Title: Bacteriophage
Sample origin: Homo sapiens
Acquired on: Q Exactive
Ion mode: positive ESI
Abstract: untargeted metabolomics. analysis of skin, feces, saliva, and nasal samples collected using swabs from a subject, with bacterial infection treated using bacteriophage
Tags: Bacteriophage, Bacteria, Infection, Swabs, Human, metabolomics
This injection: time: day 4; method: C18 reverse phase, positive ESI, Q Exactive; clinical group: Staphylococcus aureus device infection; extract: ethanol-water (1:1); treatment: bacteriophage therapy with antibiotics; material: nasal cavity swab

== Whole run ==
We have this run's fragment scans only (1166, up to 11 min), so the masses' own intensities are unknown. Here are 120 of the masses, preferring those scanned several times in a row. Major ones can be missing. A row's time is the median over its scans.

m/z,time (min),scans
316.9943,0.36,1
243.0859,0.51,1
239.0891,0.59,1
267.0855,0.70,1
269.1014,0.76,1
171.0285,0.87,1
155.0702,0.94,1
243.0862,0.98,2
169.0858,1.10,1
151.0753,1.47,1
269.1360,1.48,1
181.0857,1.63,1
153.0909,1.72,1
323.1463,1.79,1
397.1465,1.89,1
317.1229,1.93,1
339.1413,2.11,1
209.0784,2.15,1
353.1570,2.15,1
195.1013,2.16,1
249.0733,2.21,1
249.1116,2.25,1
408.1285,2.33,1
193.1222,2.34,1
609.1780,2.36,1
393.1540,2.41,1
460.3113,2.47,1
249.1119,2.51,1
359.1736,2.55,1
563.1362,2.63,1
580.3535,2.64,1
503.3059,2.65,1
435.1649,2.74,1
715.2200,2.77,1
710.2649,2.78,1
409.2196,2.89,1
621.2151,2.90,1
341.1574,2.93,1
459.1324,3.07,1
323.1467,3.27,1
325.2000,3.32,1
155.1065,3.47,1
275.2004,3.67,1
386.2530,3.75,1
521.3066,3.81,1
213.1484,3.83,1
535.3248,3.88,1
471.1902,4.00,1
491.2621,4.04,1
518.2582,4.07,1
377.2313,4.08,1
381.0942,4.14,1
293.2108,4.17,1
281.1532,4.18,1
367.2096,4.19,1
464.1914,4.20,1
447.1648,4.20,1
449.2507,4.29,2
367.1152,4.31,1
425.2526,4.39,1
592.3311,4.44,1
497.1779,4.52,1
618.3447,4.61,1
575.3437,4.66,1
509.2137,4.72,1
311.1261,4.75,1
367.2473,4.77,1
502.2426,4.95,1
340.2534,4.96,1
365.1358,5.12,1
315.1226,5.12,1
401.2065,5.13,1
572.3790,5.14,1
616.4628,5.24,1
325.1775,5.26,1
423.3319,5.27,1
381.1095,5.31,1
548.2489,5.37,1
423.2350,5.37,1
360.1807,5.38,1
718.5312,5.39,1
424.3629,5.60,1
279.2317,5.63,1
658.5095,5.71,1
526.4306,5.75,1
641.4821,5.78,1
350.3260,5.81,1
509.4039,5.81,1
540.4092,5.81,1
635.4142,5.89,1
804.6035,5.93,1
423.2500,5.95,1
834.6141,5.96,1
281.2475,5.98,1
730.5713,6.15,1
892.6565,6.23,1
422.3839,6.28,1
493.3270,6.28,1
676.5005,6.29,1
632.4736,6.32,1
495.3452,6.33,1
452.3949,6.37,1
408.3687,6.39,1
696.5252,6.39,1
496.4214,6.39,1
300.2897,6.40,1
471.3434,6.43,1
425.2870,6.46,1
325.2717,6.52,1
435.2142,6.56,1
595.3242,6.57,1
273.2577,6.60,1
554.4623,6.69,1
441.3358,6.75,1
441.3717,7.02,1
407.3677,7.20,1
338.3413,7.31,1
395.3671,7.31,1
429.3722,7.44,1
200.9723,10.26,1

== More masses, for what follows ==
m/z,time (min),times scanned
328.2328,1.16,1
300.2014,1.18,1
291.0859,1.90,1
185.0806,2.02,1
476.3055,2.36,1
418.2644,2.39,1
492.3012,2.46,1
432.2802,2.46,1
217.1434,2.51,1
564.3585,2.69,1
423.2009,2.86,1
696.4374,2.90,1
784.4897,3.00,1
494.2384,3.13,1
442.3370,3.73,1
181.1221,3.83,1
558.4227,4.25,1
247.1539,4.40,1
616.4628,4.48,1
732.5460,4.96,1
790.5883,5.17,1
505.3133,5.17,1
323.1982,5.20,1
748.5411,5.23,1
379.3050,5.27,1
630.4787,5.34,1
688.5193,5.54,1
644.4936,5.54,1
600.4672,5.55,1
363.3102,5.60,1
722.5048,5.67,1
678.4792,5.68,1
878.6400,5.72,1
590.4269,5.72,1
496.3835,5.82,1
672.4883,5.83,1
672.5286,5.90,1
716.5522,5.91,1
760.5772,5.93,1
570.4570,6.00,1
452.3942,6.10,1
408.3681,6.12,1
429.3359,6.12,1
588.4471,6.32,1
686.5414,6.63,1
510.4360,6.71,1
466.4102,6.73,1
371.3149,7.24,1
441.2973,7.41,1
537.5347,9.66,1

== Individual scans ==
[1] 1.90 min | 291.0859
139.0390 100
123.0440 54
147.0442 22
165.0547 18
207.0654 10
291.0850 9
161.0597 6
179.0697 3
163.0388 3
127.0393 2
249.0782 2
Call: Level 2: epicatechin | C15H14O6 | [M+H]+ | Oc1cc(O)c2c(c1)OC(c1ccc(O)c(O)c1)C(O)C2 The isomer 3`,4,4`,5,7-Pentahydroxyflavan (Oc1cc(O)c2c(c1)OC(c1ccc(O)c(O)c1)CC2O) fits about as well. Class: Flavonoids.
Peak formulas, by exact mass: 291.0850: C15H15O6+ (precursor) | 207.0654: C11H11O4+ loss of C4H4O2 | 179.0697: C10H11O3+ | 165.0547: C9H9O3+ | 163.0388: C9H7O3+ | 161.0597: C10H9O2+ | 147.0442: C9H7O2+ | 139.0390: C7H7O3+ | 127.0393: C6H7O3+ | 123.0440: C7H7O2+

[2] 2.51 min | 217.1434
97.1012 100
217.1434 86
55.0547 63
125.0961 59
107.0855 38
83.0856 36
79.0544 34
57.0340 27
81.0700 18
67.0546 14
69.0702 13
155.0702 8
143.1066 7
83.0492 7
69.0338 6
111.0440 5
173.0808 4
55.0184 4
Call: Tentatively the lipid MG 8:0;O (C11H22O5, [M+H-H2O]+). (p = 0.78).
Peak formulas, by exact mass: 217.1434: C11H21O4+ (precursor) | 173.0808: C8H13O4+ loss of C3H8 | 155.0702: C8H11O3+ | 143.1066: C8H15O2+ loss of C3H6O2 | 125.0961: C8H13O+ loss of C3H8O3 | 111.0440: C6H7O2+ | 107.0855: C8H11+ | 97.1012: C7H13+ | 83.0856: C6H11+ | 83.0492: C5H7O+ | 81.0700: C6H9+ | 79.0544: C6H7+ | 69.0702: C5H9+ | 69.0338: C4H5O+ | 67.0546: C5H7+ | 57.0340: C3H5O+ | 55.0547: C4H7+ | 55.0184: C3H3O+

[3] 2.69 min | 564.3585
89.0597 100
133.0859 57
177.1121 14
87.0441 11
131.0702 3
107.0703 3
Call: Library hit: dodecaethylene glycol; C24H50O13; [M+NH4]+; OCCOCCOCCOCCOCCOCCOCCOCCOCCOCCOCCOCCO. Belongs to Organic oxygen compounds > Organooxygen compounds.
Peak formulas, by exact mass: 177.1121: C8H17O4+ (piece *CCOCCOCCOCCO) | 133.0859: C6H13O3+ (piece *CCOCCOCCO) | 131.0702: C6H11O3+ | 89.0597: C4H9O2+ (piece *CCOCCO) | 87.0441: C4H7O2+

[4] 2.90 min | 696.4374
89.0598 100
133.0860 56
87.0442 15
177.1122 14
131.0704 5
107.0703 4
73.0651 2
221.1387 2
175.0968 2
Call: [M+NH4]+ of C30H62O16, probably HO-PEG15-OH, OCCOCCOCCOCCOCCOCCOCCOCCOCCOCCOCCOCCOCCOCCOCCO. (p = 0.89). Class: Organooxygen compounds.
Ranked candidates for C30H62O16 [M+NH4]+: HO-PEG15-OH, OCCOCCOCCOCCOCCOCCOCCOCCOCCOCCOCCOCCOCCOCCOCCO 0.89 | something else 0.11
Peak formulas, by exact mass: 177.1122: C8H17O4+ (piece *CCOCCOCCOCCO) | 133.0860: C6H13O3+ (piece *CCOCCOCCO) | 131.0704: C6H11O3+ | 89.0598: C4H9O2+ (piece *CCOCCO) | 87.0442: C4H7O2+

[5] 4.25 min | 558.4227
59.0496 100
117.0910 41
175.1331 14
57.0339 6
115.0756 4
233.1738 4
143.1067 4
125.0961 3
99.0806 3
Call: PPG (9), CC(O)COC(C)COC(C)COC(C)COC(C)COC(C)COC(C)COC(C)COC(C)CO; C27H56O10, [M+NH4]+. No standard was run. (p = 0.90). Class: Organooxygen compounds.
Ranked candidates for C27H56O10 [M+NH4]+: PPG (9), CC(O)COC(C)COC(C)COC(C)COC(C)COC(C)COC(C)COC(C)COC(C)CO 0.90 | something else 0.10
Peak formulas, by exact mass: 175.1331: C9H19O3+ | 117.0910: C6H13O2+ | 115.0756: C6H11O2+ | 59.0496: C3H7O+ | 57.0339: C3H5O+

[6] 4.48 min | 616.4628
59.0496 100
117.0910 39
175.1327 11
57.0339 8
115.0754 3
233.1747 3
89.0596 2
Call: [M+NH4]+ of C30H62O11, probably PPG (10), CC(O)COC(C)COC(C)COC(C)COC(C)COC(C)COC(C)COC(C)COC(C)COC(C)CO. (p = 0.81). Class: Organooxygen compounds.
Ranked candidates for C30H62O11 [M+NH4]+: PPG (10), CC(O)COC(C)COC(C)COC(C)COC(C)COC(C)COC(C)COC(C)COC(C)COC(C)CO 0.81 | CC(O)COC(C)COC(C)COC(C)COC(C)COCC(C)OCC(C)OCC(C)OCC(C)OCC(C)O 0.06 | something else 0.13
Peak formulas, by exact mass: 175.1327: C9H19O3+ | 117.0910: C6H13O2+ | 59.0496: C3H7O+ | 57.0339: C3H5O+

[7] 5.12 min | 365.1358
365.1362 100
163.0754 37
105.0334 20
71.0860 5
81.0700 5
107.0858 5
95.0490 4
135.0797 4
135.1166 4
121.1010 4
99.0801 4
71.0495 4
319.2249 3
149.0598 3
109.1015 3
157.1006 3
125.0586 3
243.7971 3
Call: [M+Na]+ of C20H22O5; best candidate, uncertain: Di(propylene glycol) dibenzoate, CC(COCC(C)OC(=O)c1ccccc1)OC(=O)c1ccccc1. (p = 0.52).
Ranked candidates for C20H22O5 [M+Na]+: Di(propylene glycol) dibenzoate, CC(COCC(C)OC(=O)c1ccccc1)OC(=O)c1ccccc1 0.52 | 3-(3-benzoyloxypropoxy)propyl benzoate, O=C(OCCCOCCCOC(=O)c1ccccc1)c1ccccc1 0.07 | something else 0.41
Peak formulas, by exact mass: 365.1362: C20H22NaO5+ (precursor) | 163.0754: C10H11O2+ | 157.1006: C12H13+ | 149.0598: C9H9O2+ | 135.1166: C10H15+ | 135.0797: C9H11O+ | 121.1010: C9H13+ | 109.1015: C8H13+ | 107.0858: C8H11+ | 105.0334: C7H5O+ | 99.0801: C6H11O+ | 95.0490: C6H7O+ | 81.0700: C6H9+ | 71.0860: C5H11+ | 71.0495: C4H7O+

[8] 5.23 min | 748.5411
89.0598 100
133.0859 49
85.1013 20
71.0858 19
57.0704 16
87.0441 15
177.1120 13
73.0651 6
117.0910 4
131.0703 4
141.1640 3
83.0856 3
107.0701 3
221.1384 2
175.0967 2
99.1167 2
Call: [M+NH4]+ of C36H74O14; a weak lead is CCCCCCCCCCOCCOCCOCCOCCOCCOCCOCCOCCOCCOCCOCCOCCOCCO or something close to it. (p = 0.61). Class: Organooxygen compounds.
Peak formulas, by exact mass: 177.1120: C8H17O4+ | 133.0859: C6H13O3+ | 131.0703: C6H11O3+ | 117.0910: C6H13O2+ | 89.0598: C4H9O2+ | 87.0441: C4H7O2+ | 85.1013: C6H13+ | 73.0651: C4H9O+ | 71.0858: C5H11+ | 57.0704: C4H9+

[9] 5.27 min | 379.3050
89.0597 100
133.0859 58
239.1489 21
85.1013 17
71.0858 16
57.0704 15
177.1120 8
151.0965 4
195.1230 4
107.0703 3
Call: [M+H]+ of C20H42O6; a weak lead is 2-[2-[2-[2-(2-decoxyethoxy)ethoxy]ethoxy]ethoxy]ethanol, CCCCCCCCCCOCCOCCOCCOCCOCCO or something close to it. (p = 0.62). Class: Organooxygen compounds.
Peak formulas, by exact mass: 239.1489: C10H23O6+ | 177.1120: C8H17O4+ | 151.0965: C6H15O4+ | 133.0859: C6H13O3+ | 89.0597: C4H9O2+ | 85.1013: C6H13+ | 71.0858: C5H11+ | 57.0704: C4H9+

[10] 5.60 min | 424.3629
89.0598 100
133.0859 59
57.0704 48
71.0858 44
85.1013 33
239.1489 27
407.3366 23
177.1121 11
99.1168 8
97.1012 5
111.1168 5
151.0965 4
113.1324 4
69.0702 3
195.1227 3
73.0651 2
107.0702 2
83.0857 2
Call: [M+NH4]+ of C22H46O6; a weak lead is Laureth-5, CCCCCCCCCCCCOCCOCCOCCOCCOCCO or something close to it. (p = 0.69). Class: Organooxygen compounds.
Peak formulas, by exact mass: 407.3366: C22H47O6+ loss of NH3 | 239.1489: C10H23O6+ | 151.0965: C6H15O4+ | 111.1168: C8H15+ | 99.1168: C7H15+ | 97.1012: C7H13+ | 85.1013: C6H13+ | 71.0858: C5H11+ | 57.0704: C4H9+

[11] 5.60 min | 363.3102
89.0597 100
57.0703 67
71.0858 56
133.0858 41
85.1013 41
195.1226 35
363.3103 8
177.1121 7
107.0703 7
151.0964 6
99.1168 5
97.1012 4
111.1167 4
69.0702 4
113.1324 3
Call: C20H42O5, seen as [M+H]+. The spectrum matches 3,6,9,12-Tetraoxatetracosan-1-ol, CCCCCCCCCCCCOCCOCCOCCOCCO (MSI level 2). Chain, branch and double-bond positions are not determined.
Peak formulas, by exact mass: 363.3103: C20H43O5+ (precursor) | 195.1226: C8H19O5+ | 151.0964: C6H15O4+ | 113.1324: C8H17+ | 111.1167: C8H15+ | 107.0703: C4H11O3+ | 99.1168: C7H15+ | 97.1012: C7H13+ | 85.1013: C6H13+ | 71.0858: C5H11+ | 69.0702: C5H9+ | 57.0703: C4H9+

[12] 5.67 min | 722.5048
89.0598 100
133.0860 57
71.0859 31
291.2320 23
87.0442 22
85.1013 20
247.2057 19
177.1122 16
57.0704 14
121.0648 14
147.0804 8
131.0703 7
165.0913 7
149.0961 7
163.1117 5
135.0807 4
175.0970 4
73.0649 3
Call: [M+NH4]+ of C37H68O12; a weak lead is CCCCCCCCCc1ccc(OCCOCCOCCOCCOCCOCCOCCOCCOCCOCCOCCO)cc1 or something close to it. (p = 0.53). Class: Phenol ethers.
Ranked candidates for C37H68O12 [M+NH4]+: CCCCCCCCCc1ccc(OCCOCCOCCOCCOCCOCCOCCOCCOCCOCCOCCO)cc1 0.37 | CCCCCCC(C)(C)c1ccc(OCCOCCOCCOCCOCCOCCOCCOCCOCCOCCOCCO)cc1 0.11 | CCC(C)CCC(CC)c1ccc(OCCOCCOCCOCCOCCOCCOCCOCCOCCOCCOCCO)cc1 0.06 | something else 0.46
Peak formulas, by exact mass: 291.2320: C19H31O2+ | 247.2057: C17H27O+ | 177.1122: C8H17O4+ | 165.0913: C10H13O2+ | 163.1117: C11H15O+ | 149.0961: C10H13O+ | 147.0804: C10H11O+ | 135.0807: C9H11O+ | 133.0860: C6H13O3+ | 131.0703: C6H11O3+ | 121.0648: C8H9O+ | 89.0598: C4H9O2+ | 87.0442: C4H7O2+ | 85.1013: C6H13+ | 71.0859: C5H11+ | 57.0704: C4H9+

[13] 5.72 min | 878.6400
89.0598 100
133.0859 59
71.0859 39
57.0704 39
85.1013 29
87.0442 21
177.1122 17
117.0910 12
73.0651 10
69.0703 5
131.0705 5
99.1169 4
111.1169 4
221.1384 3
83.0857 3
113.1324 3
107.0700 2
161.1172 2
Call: [M+NH4]+ of C43H88O16; a weak lead is CCCCCCCCCCCCCOCCOCCOCCOCCOCCOCCOCCOCCOCCOCCOCCOCCOCCOCCOCCO or something close to it. (p = 0.51). Class: Organooxygen compounds.
Ranked candidates for C43H88O16 [M+NH4]+: CCCCCCCCCCCCCOCCOCCOCCOCCOCCOCCOCCOCCOCCOCCOCCOCCOCCOCCOCCO 0.28 | CC(C)CCCCCCCCCCOCCOCCOCCOCCOCCOCCOCCOCCOCCOCCOCCOCCOCCOCCOCCO 0.07 | something else 0.65
Peak formulas, by exact mass: 177.1122: C8H17O4+ | 133.0859: C6H13O3+ | 131.0705: C6H11O3+ | 117.0910: C6H13O2+ | 99.1169: C7H15+ | 89.0598: C4H9O2+ | 87.0442: C4H7O2+ | 85.1013: C6H13+ | 73.0651: C4H9O+ | 71.0859: C5H11+ | 69.0703: C5H9+ | 57.0704: C4H9+

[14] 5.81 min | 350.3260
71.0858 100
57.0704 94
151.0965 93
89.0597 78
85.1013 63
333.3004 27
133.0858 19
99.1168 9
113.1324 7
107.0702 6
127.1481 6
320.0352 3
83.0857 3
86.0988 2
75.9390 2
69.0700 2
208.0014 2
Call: [M+NH4]+ of C19H40O4; a weak lead is 2-[2-(2-tridecoxyethoxy)ethoxy]ethanol, CCCCCCCCCCCCCOCCOCCOCCO or something close to it. (p = 0.58). Class: Organooxygen compounds.
Peak formulas, by exact mass: 333.3004: C19H41O4+ loss of NH3 | 151.0965: C6H15O4+ | 127.1481: C9H19+ | 113.1324: C8H17+ | 107.0702: C4H11O3+ | 99.1168: C7H15+ | 85.1013: C6H13+ | 71.0858: C5H11+ | 57.0704: C4H9+

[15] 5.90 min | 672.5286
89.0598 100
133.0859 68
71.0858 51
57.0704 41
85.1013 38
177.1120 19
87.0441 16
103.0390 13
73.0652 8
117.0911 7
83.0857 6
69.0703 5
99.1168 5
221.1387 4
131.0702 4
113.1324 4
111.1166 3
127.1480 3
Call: [M+NH4]+ of C34H70O11; a weak lead is CCCCCCCCCCCCCCOCCOCCOCCOCCOCCOCCOCCOCCOCCOCCO or something close to it. (p = 0.59). Class: Organooxygen compounds.
Peak formulas, by exact mass: 221.1387: C10H21O5+ | 177.1120: C8H17O4+ | 133.0859: C6H13O3+ | 131.0702: C6H11O3+ | 117.0911: C6H13O2+ | 103.0390: C4H7O3+ | 99.1168: C7H15+ | 89.0598: C4H9O2+ | 87.0441: C4H7O2+ | 85.1013: C6H13+ | 83.0857: C6H11+ | 73.0652: C4H9O+ | 71.0858: C5H11+ | 69.0703: C5H9+ | 57.0704: C4H9+

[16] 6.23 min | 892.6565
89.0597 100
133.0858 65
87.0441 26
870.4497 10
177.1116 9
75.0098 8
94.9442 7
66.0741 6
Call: [M+NH4]+ of C44H90O16; a weak lead is CCCCCCCCCCCCCCOCCOCCOCCOCCOCCOCCOCCOCCOCCOCCOCCOCCOCCOCCOCCO or something close to it. (p = 0.51).
Ranked candidates for C44H90O16 [M+NH4]+: CCCCCCCCCCCCCCOCCOCCOCCOCCOCCOCCOCCOCCOCCOCCOCCOCCOCCOCCOCCO 0.33 | something else 0.67
Peak formulas, by exact mass: 177.1116: C8H17O4+ | 133.0858: C6H13O3+ | 89.0597: C4H9O2+ | 87.0441: C4H7O2+

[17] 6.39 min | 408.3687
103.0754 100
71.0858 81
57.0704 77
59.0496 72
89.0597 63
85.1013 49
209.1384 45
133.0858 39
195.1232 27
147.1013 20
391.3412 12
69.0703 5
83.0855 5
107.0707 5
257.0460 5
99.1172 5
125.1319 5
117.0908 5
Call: [M+NH4]+ of C22H46O5; a weak lead is 1-[2-[2-[2-(2-methoxyethoxy)ethoxy]ethoxy]ethoxy]tridecane, CCCCCCCCCCCCCOCCOCCOCCOCCOC or something close to it. (p = 0.69). Class: Organooxygen compounds.
Peak formulas, by exact mass: 391.3412: C22H47O5+ loss of NH3 | 209.1384: C9H21O5+ | 195.1232: C8H19O5+ | 147.1013: C7H15O3+ | 125.1319: C9H17+ | 117.0908: C6H13O2+ | 107.0707: C4H11O3+ | 103.0754: C5H11O2+ | 99.1172: C7H15+ | 85.1013: C6H13+ | 83.0855: C6H11+ | 71.0858: C5H11+ | 69.0703: C5H9+ | 59.0496: C3H7O+ | 57.0704: C4H9+

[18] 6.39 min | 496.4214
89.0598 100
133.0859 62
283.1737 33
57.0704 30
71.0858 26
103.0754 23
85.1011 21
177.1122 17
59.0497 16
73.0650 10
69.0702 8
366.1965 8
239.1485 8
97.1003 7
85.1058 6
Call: [M+NH4]+ of C26H54O7; a weak lead is 3,6,9,12,15,18-Hexaoxadotriacontan-1-ol, CCCCCCCCCCCCCCOCCOCCOCCOCCOCCOCCO or something close to it. (p = 0.57). Class: Organooxygen compounds.
Peak formulas, by exact mass: 239.1485: C10H23O6+ | 103.0754: C5H11O2+ | 97.1003: C7H13+ | 85.1011: C6H13+ | 73.0650: C4H9O+ | 71.0858: C5H11+ | 69.0702: C5H9+ | 59.0497: C3H7O+ | 57.0704: C4H9+

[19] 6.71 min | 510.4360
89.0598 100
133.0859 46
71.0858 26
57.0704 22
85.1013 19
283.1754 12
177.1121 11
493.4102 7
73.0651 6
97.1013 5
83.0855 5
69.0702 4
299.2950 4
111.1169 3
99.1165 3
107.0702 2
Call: [M+NH4]+ of C27H56O7; a weak lead is CCCCCCCCCCCCCCCOCCOCCOCCOCCOCCOCCO or something close to it. (p = 0.64). Class: Organooxygen compounds.
Peak formulas, by exact mass: 493.4102: C27H57O7+ loss of NH3 | 283.1754: C12H27O7+ | 97.1013: C7H13+ | 85.1013: C6H13+ | 83.0855: C6H11+ | 73.0651: C4H9O+ | 71.0858: C5H11+ | 57.0704: C4H9+

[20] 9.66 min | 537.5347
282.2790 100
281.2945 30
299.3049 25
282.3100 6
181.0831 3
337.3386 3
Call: Likely N-[2-(hexadecanoylamino)ethyl]hexadecanamide, CCCCCCCCCCCCCCCC(=O)NCCNC(=O)CCCCCCCCCCCCCCC or a close isomer (C34H68N2O2, [M+H]+). (p = 0.73). Class: Fatty Acyls.
Peak formulas, by exact mass: 299.3049: C18H39N2O+ | 282.2790: C18H36NO+ | 281.2945: C18H37N2+

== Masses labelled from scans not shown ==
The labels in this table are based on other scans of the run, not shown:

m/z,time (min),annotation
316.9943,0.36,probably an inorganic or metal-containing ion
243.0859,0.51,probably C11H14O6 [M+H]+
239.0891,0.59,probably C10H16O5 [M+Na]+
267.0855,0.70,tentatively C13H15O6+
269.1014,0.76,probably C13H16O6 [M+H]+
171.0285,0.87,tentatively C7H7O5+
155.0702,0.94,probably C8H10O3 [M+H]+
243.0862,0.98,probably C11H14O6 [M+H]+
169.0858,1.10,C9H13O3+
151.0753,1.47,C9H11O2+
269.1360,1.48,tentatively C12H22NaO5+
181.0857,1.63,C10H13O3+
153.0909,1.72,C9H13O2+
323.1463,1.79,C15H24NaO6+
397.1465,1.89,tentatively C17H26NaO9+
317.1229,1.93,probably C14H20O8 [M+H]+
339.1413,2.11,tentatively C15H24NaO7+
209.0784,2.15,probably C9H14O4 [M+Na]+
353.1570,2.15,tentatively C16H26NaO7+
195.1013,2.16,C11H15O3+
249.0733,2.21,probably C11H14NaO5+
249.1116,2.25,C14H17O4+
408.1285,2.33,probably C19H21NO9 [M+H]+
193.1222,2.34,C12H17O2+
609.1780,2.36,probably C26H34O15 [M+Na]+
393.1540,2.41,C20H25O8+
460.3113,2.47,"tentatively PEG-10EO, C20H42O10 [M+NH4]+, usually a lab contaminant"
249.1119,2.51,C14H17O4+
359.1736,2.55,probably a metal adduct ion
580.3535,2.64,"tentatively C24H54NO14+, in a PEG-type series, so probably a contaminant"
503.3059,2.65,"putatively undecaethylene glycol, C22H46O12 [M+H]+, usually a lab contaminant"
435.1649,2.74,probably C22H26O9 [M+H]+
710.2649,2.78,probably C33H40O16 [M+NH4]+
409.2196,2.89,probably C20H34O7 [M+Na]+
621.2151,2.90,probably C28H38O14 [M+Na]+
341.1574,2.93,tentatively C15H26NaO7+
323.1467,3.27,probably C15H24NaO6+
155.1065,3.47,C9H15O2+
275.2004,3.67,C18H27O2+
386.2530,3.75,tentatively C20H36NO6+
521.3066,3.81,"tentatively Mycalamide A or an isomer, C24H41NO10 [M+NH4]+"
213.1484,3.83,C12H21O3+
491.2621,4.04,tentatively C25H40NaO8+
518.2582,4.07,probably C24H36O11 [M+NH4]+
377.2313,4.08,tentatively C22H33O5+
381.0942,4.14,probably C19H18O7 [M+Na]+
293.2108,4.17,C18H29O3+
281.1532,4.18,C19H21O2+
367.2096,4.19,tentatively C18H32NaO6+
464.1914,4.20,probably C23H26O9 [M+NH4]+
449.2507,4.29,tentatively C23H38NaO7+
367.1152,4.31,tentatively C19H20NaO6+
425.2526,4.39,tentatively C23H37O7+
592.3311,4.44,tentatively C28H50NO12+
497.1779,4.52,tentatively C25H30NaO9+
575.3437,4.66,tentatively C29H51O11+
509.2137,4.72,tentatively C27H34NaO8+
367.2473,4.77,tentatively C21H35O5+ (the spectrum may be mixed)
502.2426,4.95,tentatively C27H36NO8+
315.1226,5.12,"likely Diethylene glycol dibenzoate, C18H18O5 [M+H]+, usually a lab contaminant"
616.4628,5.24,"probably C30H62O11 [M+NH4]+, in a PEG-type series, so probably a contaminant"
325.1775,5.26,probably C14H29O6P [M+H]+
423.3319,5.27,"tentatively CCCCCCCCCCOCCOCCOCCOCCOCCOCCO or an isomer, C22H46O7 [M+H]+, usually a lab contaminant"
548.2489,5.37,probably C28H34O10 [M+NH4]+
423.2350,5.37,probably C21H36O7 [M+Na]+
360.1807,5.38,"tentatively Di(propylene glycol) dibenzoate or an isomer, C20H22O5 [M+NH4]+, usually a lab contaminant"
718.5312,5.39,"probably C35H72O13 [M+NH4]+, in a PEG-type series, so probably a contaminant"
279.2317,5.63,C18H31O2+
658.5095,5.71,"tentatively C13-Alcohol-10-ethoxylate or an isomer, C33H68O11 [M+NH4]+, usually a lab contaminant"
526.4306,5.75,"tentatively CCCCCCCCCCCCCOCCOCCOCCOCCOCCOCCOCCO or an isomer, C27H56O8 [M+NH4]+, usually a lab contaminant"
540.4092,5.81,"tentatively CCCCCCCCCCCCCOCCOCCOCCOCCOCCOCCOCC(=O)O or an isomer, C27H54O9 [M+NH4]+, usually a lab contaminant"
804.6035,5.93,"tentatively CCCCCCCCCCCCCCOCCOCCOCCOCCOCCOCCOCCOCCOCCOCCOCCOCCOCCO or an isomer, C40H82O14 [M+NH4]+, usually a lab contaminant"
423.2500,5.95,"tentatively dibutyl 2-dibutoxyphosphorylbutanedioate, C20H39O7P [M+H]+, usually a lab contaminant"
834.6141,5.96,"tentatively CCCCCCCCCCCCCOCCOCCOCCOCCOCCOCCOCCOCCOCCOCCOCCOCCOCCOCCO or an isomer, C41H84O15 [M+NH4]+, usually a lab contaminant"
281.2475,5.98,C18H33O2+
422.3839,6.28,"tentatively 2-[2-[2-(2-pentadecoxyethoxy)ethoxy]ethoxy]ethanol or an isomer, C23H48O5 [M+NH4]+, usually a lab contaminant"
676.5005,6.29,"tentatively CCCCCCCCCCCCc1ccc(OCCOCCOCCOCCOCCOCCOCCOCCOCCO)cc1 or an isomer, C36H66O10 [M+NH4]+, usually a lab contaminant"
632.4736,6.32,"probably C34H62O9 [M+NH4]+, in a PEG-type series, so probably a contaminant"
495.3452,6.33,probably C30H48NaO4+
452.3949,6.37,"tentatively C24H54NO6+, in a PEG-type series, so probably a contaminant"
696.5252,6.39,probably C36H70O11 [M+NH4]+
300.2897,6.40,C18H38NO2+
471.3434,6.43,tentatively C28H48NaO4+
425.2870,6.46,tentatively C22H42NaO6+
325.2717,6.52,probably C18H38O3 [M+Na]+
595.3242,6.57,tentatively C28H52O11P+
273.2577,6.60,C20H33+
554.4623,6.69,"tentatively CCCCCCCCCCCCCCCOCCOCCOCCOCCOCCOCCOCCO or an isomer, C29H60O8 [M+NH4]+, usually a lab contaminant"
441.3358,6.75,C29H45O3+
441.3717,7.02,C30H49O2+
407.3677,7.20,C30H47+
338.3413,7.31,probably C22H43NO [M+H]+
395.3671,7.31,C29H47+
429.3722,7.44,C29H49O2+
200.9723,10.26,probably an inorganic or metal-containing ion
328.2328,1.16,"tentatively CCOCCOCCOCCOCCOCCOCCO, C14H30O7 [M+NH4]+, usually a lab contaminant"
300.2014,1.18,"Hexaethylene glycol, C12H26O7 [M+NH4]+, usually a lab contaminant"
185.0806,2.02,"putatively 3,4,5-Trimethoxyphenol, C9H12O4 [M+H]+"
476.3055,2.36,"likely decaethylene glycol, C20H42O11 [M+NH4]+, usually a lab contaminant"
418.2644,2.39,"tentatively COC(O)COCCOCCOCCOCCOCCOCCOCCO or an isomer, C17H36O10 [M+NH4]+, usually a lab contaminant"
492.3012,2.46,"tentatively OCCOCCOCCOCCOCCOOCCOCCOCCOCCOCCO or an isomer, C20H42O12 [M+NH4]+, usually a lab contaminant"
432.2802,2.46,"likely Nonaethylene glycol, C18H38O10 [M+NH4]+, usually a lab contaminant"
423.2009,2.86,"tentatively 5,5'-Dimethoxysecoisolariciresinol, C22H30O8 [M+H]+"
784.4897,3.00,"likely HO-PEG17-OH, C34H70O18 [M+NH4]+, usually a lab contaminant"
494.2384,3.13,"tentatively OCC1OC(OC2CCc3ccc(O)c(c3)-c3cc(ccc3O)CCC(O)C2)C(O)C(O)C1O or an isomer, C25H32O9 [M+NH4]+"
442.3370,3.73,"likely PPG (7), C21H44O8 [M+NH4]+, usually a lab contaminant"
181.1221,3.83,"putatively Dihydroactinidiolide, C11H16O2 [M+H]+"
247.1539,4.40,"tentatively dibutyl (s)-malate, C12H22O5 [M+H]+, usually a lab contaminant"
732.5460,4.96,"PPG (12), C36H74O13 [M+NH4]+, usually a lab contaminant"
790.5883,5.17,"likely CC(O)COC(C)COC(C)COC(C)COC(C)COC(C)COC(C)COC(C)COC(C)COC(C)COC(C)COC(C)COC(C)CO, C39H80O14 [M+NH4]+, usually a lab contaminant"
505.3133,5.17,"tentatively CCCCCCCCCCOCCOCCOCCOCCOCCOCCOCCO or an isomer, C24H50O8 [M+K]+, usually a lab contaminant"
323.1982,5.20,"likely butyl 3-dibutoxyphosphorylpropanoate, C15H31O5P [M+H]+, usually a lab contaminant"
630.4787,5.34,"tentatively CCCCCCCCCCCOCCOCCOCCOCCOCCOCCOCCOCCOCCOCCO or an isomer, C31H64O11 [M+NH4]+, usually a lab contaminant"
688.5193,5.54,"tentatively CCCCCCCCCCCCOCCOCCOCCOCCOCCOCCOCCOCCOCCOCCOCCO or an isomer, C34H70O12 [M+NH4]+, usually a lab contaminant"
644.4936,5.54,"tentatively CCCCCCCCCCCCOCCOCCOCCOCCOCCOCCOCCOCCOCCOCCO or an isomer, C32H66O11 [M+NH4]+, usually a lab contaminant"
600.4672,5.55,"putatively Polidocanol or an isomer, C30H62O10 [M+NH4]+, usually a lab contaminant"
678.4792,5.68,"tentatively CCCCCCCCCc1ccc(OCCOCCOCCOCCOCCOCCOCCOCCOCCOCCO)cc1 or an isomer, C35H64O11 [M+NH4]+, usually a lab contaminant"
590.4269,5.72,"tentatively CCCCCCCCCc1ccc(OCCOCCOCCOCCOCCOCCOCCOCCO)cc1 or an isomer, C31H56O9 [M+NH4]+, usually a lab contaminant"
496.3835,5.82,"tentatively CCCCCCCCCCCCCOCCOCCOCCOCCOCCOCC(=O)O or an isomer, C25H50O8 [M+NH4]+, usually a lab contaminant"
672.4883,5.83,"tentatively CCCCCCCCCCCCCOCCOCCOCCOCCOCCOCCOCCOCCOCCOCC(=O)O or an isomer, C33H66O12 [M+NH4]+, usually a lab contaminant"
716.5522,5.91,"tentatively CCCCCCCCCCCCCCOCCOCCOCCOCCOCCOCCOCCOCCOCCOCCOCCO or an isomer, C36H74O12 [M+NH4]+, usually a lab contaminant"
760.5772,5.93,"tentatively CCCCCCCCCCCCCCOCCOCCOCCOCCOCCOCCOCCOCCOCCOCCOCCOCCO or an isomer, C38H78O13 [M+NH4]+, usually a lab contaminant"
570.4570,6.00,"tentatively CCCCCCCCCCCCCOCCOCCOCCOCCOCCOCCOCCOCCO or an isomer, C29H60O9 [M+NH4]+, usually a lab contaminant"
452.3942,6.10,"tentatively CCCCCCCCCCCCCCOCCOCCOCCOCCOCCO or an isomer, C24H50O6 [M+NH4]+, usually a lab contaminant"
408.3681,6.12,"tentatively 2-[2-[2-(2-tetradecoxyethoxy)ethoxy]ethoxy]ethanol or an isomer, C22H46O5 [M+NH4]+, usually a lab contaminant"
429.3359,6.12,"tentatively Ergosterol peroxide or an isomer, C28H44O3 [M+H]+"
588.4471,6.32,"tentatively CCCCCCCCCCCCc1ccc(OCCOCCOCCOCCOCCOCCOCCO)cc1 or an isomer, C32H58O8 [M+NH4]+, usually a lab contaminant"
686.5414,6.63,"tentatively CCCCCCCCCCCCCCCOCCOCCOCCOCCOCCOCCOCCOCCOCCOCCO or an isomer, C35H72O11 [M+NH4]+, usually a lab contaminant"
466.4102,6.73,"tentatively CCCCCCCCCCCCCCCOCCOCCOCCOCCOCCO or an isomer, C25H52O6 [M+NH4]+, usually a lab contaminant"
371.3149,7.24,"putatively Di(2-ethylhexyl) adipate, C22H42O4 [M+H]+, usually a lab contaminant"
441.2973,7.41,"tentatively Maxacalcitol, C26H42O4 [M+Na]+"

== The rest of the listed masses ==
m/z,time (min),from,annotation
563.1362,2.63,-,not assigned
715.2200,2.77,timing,probably [M+Na]+ of the molecule that gives 710.2649 (C33H40O16)
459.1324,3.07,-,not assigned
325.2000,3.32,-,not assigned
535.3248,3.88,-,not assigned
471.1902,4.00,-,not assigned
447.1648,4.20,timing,probably [M+H]+ of the molecule that gives 464.1914 (C23H26O9)
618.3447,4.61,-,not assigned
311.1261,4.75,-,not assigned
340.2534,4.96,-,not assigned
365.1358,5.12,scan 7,"tentatively Di(propylene glycol) dibenzoate, C20H22O5 [M+Na]+, usually a lab contaminant"
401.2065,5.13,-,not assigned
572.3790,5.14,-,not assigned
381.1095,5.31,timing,"probably [M+K]+ of the molecule that gives 360.1807 (tentatively Di(propylene glycol) dibenzoate or an isomer), usually a lab contaminant"
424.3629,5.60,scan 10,"tentatively Laureth-5 or an isomer, C22H46O6 [M+NH4]+, usually a lab contaminant"
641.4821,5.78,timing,"probably [M+H]+ of the molecule that gives 658.5095 (tentatively C13-Alcohol-10-ethoxylate or an isomer), usually a lab contaminant"
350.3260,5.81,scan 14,"tentatively 2-[2-(2-tridecoxyethoxy)ethoxy]ethanol or an isomer, C19H40O4 [M+NH4]+, usually a lab contaminant"
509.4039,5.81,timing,"probably [M+H]+ of the molecule that gives 526.4306 (tentatively CCCCCCCCCCCCCOCCOCCOCCOCCOCCOCCOCCO or an isomer), usually a lab contaminant"
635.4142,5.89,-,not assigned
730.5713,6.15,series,"probably an ethoxylated polymer, in a series 44.026 Da apart in neutral mass"
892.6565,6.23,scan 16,"tentatively CCCCCCCCCCCCCCOCCOCCOCCOCCOCCOCCOCCOCCOCCOCCOCCOCCOCCOCCOCCO or an isomer, C44H90O16 [M+NH4]+, usually a lab contaminant"
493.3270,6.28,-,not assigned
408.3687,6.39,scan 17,"tentatively 1-[2-[2-[2-(2-methoxyethoxy)ethoxy]ethoxy]ethoxy]tridecane or an isomer, C22H46O5 [M+NH4]+, usually a lab contaminant"
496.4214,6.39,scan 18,"tentatively 3,6,9,12,15,18-Hexaoxadotriacontan-1-ol or an isomer, C26H54O7 [M+NH4]+, usually a lab contaminant"
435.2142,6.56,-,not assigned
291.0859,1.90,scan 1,"putatively epicatechin or an isomer, C15H14O6 [M+H]+"
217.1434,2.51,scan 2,"tentatively MG 8:0;O, C11H22O5 [M+H-H2O]+"
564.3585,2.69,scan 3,"putatively dodecaethylene glycol, C24H50O13 [M+NH4]+, usually a lab contaminant"
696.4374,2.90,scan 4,"likely HO-PEG15-OH, C30H62O16 [M+NH4]+, usually a lab contaminant"
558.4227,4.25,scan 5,"PPG (9), C27H56O10 [M+NH4]+, usually a lab contaminant"
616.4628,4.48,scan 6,"likely PPG (10), C30H62O11 [M+NH4]+, usually a lab contaminant"
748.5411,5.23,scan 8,"tentatively CCCCCCCCCCOCCOCCOCCOCCOCCOCCOCCOCCOCCOCCOCCOCCOCCO or an isomer, C36H74O14 [M+NH4]+, usually a lab contaminant"
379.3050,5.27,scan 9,"tentatively 2-[2-[2-[2-(2-decoxyethoxy)ethoxy]ethoxy]ethoxy]ethanol or an isomer, C20H42O6 [M+H]+, usually a lab contaminant"
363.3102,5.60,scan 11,"putatively 3,6,9,12-Tetraoxatetracosan-1-ol or an isomer, C20H42O5 [M+H]+, usually a lab contaminant"
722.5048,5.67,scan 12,"tentatively CCCCCCCCCc1ccc(OCCOCCOCCOCCOCCOCCOCCOCCOCCOCCOCCO)cc1 or an isomer, C37H68O12 [M+NH4]+, usually a lab contaminant"
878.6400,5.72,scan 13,"tentatively CCCCCCCCCCCCCOCCOCCOCCOCCOCCOCCOCCOCCOCCOCCOCCOCCOCCOCCOCCO or an isomer, C43H88O16 [M+NH4]+, usually a lab contaminant"
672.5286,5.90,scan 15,"tentatively CCCCCCCCCCCCCCOCCOCCOCCOCCOCCOCCOCCOCCOCCOCCO or an isomer, C34H70O11 [M+NH4]+, usually a lab contaminant"
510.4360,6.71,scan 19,"tentatively CCCCCCCCCCCCCCCOCCOCCOCCOCCOCCOCCO or an isomer, C27H56O7 [M+NH4]+, usually a lab contaminant"
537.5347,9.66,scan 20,"likely N-[2-(hexadecanoylamino)ethyl]hexadecanamide or an isomer, C34H68N2O2 [M+H]+, usually a lab contaminant"

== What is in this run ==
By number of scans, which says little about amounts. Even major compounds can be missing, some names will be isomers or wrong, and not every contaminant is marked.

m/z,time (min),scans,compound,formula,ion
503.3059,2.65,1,"putatively undecaethylene glycol, usually a lab contaminant",C22H46O12,[M+H]+
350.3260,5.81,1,"tentatively 2-[2-(2-tridecoxyethoxy)ethoxy]ethanol or an isomer, usually a lab contaminant",C19H40O4,[M+NH4]+
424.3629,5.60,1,"tentatively Laureth-5 or an isomer, usually a lab contaminant",C22H46O6,[M+NH4]+
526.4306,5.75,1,"tentatively CCCCCCCCCCCCCOCCOCCOCCOCCOCCOCCOCCO or an isomer, usually a lab contaminant",C27H56O8,[M+NH4]+
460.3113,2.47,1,"tentatively PEG-10EO, usually a lab contaminant",C20H42O10,[M+NH4]+
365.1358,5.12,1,"tentatively Di(propylene glycol) dibenzoate, usually a lab contaminant",C20H22O5,[M+Na]+
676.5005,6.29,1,"tentatively CCCCCCCCCCCCc1ccc(OCCOCCOCCOCCOCCOCCOCCOCCOCCO)cc1 or an isomer, usually a lab contaminant",C36H66O10,[M+NH4]+
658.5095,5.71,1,"tentatively C13-Alcohol-10-ethoxylate or an isomer, usually a lab contaminant",C33H68O11,[M+NH4]+
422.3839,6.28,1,"tentatively 2-[2-[2-(2-pentadecoxyethoxy)ethoxy]ethoxy]ethanol or an isomer, usually a lab contaminant",C23H48O5,[M+NH4]+
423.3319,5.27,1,"tentatively CCCCCCCCCCOCCOCCOCCOCCOCCOCCO or an isomer, usually a lab contaminant",C22H46O7,[M+H]+
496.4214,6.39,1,"tentatively 3,6,9,12,15,18-Hexaoxadotriacontan-1-ol or an isomer, usually a lab contaminant",C26H54O7,[M+NH4]+
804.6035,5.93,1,"tentatively CCCCCCCCCCCCCCOCCOCCOCCOCCOCCOCCOCCOCCOCCOCCOCCOCCOCCO or an isomer, usually a lab contaminant",C40H82O14,[M+NH4]+
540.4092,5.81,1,"tentatively CCCCCCCCCCCCCOCCOCCOCCOCCOCCOCCOCC(=O)O or an isomer, usually a lab contaminant",C27H54O9,[M+NH4]+
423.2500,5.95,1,"tentatively dibutyl 2-dibutoxyphosphorylbutanedioate, usually a lab contaminant",C20H39O7P,[M+H]+
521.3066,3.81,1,tentatively Mycalamide A or an isomer,C24H41NO10,[M+NH4]+
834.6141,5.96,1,"tentatively CCCCCCCCCCCCCOCCOCCOCCOCCOCCOCCOCCOCCOCCOCCOCCOCCOCCOCCO or an isomer, usually a lab contaminant",C41H84O15,[M+NH4]+
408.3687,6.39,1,"tentatively 1-[2-[2-[2-(2-methoxyethoxy)ethoxy]ethoxy]ethoxy]tridecane or an isomer, usually a lab contaminant",C22H46O5,[M+NH4]+
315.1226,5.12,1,"likely Diethylene glycol dibenzoate, usually a lab contaminant",C18H18O5,[M+H]+
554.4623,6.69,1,"tentatively CCCCCCCCCCCCCCCOCCOCCOCCOCCOCCOCCOCCO or an isomer, usually a lab contaminant",C29H60O8,[M+NH4]+
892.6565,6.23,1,"tentatively CCCCCCCCCCCCCCOCCOCCOCCOCCOCCOCCOCCOCCOCCOCCOCCOCCOCCOCCOCCO or an isomer, usually a lab contaminant",C44H90O16,[M+NH4]+
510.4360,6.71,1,"tentatively CCCCCCCCCCCCCCCOCCOCCOCCOCCOCCOCCO or an isomer, usually a lab contaminant",C27H56O7,[M+NH4]+
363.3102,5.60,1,"putatively 3,6,9,12-Tetraoxatetracosan-1-ol or an isomer, usually a lab contaminant",C20H42O5,[M+H]+
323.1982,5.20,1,"likely butyl 3-dibutoxyphosphorylpropanoate, usually a lab contaminant",C15H31O5P,[M+H]+
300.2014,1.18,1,"Hexaethylene glycol, usually a lab contaminant",C12H26O7,[M+NH4]+
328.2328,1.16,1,"tentatively CCOCCOCCOCCOCCOCCOCCO, usually a lab contaminant",C14H30O7,[M+NH4]+
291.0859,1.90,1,putatively epicatechin or an isomer,C15H14O6,[M+H]+
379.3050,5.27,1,"tentatively 2-[2-[2-[2-(2-decoxyethoxy)ethoxy]ethoxy]ethoxy]ethanol or an isomer, usually a lab contaminant",C20H42O6,[M+H]+
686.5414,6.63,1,"tentatively CCCCCCCCCCCCCCCOCCOCCOCCOCCOCCOCCOCCOCCOCCOCCO or an isomer, usually a lab contaminant",C35H72O11,[M+NH4]+
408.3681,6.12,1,"tentatively 2-[2-[2-(2-tetradecoxyethoxy)ethoxy]ethoxy]ethanol or an isomer, usually a lab contaminant",C22H46O5,[M+NH4]+
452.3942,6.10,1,"tentatively CCCCCCCCCCCCCCOCCOCCOCCOCCOCCO or an isomer, usually a lab contaminant",C24H50O6,[M+NH4]+
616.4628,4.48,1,"likely PPG (10), usually a lab contaminant",C30H62O11,[M+NH4]+
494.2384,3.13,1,tentatively OCC1OC(OC2CCc3ccc(O)c(c3)-c3cc(ccc3O)CCC(O)C2)C(O)C(O)C1O or an isomer,C25H32O9,[M+NH4]+
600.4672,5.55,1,"putatively Polidocanol or an isomer, usually a lab contaminant",C30H62O10,[M+NH4]+
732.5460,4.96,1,"PPG (12), usually a lab contaminant",C36H74O13,[M+NH4]+
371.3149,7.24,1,"putatively Di(2-ethylhexyl) adipate, usually a lab contaminant",C22H42O4,[M+H]+
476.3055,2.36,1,"likely decaethylene glycol, usually a lab contaminant",C20H42O11,[M+NH4]+
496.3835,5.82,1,"tentatively CCCCCCCCCCCCCOCCOCCOCCOCCOCCOCC(=O)O or an isomer, usually a lab contaminant",C25H50O8,[M+NH4]+
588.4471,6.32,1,"tentatively CCCCCCCCCCCCc1ccc(OCCOCCOCCOCCOCCOCCOCCO)cc1 or an isomer, usually a lab contaminant",C32H58O8,[M+NH4]+
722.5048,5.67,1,"tentatively CCCCCCCCCc1ccc(OCCOCCOCCOCCOCCOCCOCCOCCOCCOCCOCCO)cc1 or an isomer, usually a lab contaminant",C37H68O12,[M+NH4]+
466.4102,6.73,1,"tentatively CCCCCCCCCCCCCCCOCCOCCOCCOCCOCCO or an isomer, usually a lab contaminant",C25H52O6,[M+NH4]+
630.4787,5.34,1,"tentatively CCCCCCCCCCCOCCOCCOCCOCCOCCOCCOCCOCCOCCOCCO or an isomer, usually a lab contaminant",C31H64O11,[M+NH4]+
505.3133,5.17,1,"tentatively CCCCCCCCCCOCCOCCOCCOCCOCCOCCOCCO or an isomer, usually a lab contaminant",C24H50O8,[M+K]+
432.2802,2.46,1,"likely Nonaethylene glycol, usually a lab contaminant",C18H38O10,[M+NH4]+
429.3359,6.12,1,tentatively Ergosterol peroxide or an isomer,C28H44O3,[M+H]+
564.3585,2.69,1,"putatively dodecaethylene glycol, usually a lab contaminant",C24H50O13,[M+NH4]+
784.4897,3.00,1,"likely HO-PEG17-OH, usually a lab contaminant",C34H70O18,[M+NH4]+
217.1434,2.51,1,tentatively MG 8:0;O,C11H22O5,[M+H-H2O]+
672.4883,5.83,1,"tentatively CCCCCCCCCCCCCOCCOCCOCCOCCOCCOCCOCCOCCOCCOCC(=O)O or an isomer, usually a lab contaminant",C33H66O12,[M+NH4]+
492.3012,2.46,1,"tentatively OCCOCCOCCOCCOCCOOCCOCCOCCOCCOCCO or an isomer, usually a lab contaminant",C20H42O12,[M+NH4]+
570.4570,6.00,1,"tentatively CCCCCCCCCCCCCOCCOCCOCCOCCOCCOCCOCCOCCO or an isomer, usually a lab contaminant",C29H60O9,[M+NH4]+
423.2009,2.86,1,"tentatively 5,5'-Dimethoxysecoisolariciresinol",C22H30O8,[M+H]+
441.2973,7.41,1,tentatively Maxacalcitol,C26H42O4,[M+Na]+
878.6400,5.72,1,"tentatively CCCCCCCCCCCCCOCCOCCOCCOCCOCCOCCOCCOCCOCCOCCOCCOCCOCCOCCOCCO or an isomer, usually a lab contaminant",C43H88O16,[M+NH4]+
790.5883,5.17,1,"likely CC(O)COC(C)COC(C)COC(C)COC(C)COC(C)COC(C)COC(C)COC(C)COC(C)COC(C)COC(C)COC(C)CO, usually a lab contaminant",C39H80O14,[M+NH4]+
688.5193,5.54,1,"tentatively CCCCCCCCCCCCOCCOCCOCCOCCOCCOCCOCCOCCOCCOCCOCCO or an isomer, usually a lab contaminant",C34H70O12,[M+NH4]+
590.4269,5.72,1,"tentatively CCCCCCCCCc1ccc(OCCOCCOCCOCCOCCOCCOCCOCCO)cc1 or an isomer, usually a lab contaminant",C31H56O9,[M+NH4]+
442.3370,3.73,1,"likely PPG (7), usually a lab contaminant",C21H44O8,[M+NH4]+
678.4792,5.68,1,"tentatively CCCCCCCCCc1ccc(OCCOCCOCCOCCOCCOCCOCCOCCOCCOCCO)cc1 or an isomer, usually a lab contaminant",C35H64O11,[M+NH4]+
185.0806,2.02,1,"putatively 3,4,5-Trimethoxyphenol",C9H12O4,[M+H]+
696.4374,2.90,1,"likely HO-PEG15-OH, usually a lab contaminant",C30H62O16,[M+NH4]+
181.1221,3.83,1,putatively Dihydroactinidiolide,C11H16O2,[M+H]+
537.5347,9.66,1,"likely N-[2-(hexadecanoylamino)ethyl]hexadecanamide or an isomer, usually a lab contaminant",C34H68N2O2,[M+H]+
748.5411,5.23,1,"tentatively CCCCCCCCCCOCCOCCOCCOCCOCCOCCOCCOCCOCCOCCOCCOCCOCCO or an isomer, usually a lab contaminant",C36H74O14,[M+NH4]+
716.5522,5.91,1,"tentatively CCCCCCCCCCCCCCOCCOCCOCCOCCOCCOCCOCCOCCOCCOCCOCCO or an isomer, usually a lab contaminant",C36H74O12,[M+NH4]+
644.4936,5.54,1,"tentatively CCCCCCCCCCCCOCCOCCOCCOCCOCCOCCOCCOCCOCCOCCO or an isomer, usually a lab contaminant",C32H66O11,[M+NH4]+
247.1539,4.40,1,"tentatively dibutyl (s)-malate, usually a lab contaminant",C12H22O5,[M+H]+
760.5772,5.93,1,"tentatively CCCCCCCCCCCCCCOCCOCCOCCOCCOCCOCCOCCOCCOCCOCCOCCOCCO or an isomer, usually a lab contaminant",C38H78O13,[M+NH4]+
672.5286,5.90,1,"tentatively CCCCCCCCCCCCCCOCCOCCOCCOCCOCCOCCOCCOCCOCCOCCO or an isomer, usually a lab contaminant",C34H70O11,[M+NH4]+
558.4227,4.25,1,"PPG (9), usually a lab contaminant",C27H56O10,[M+NH4]+
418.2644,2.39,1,"tentatively COC(O)COCCOCCOCCOCCOCCOCCOCCO or an isomer, usually a lab contaminant",C17H36O10,[M+NH4]+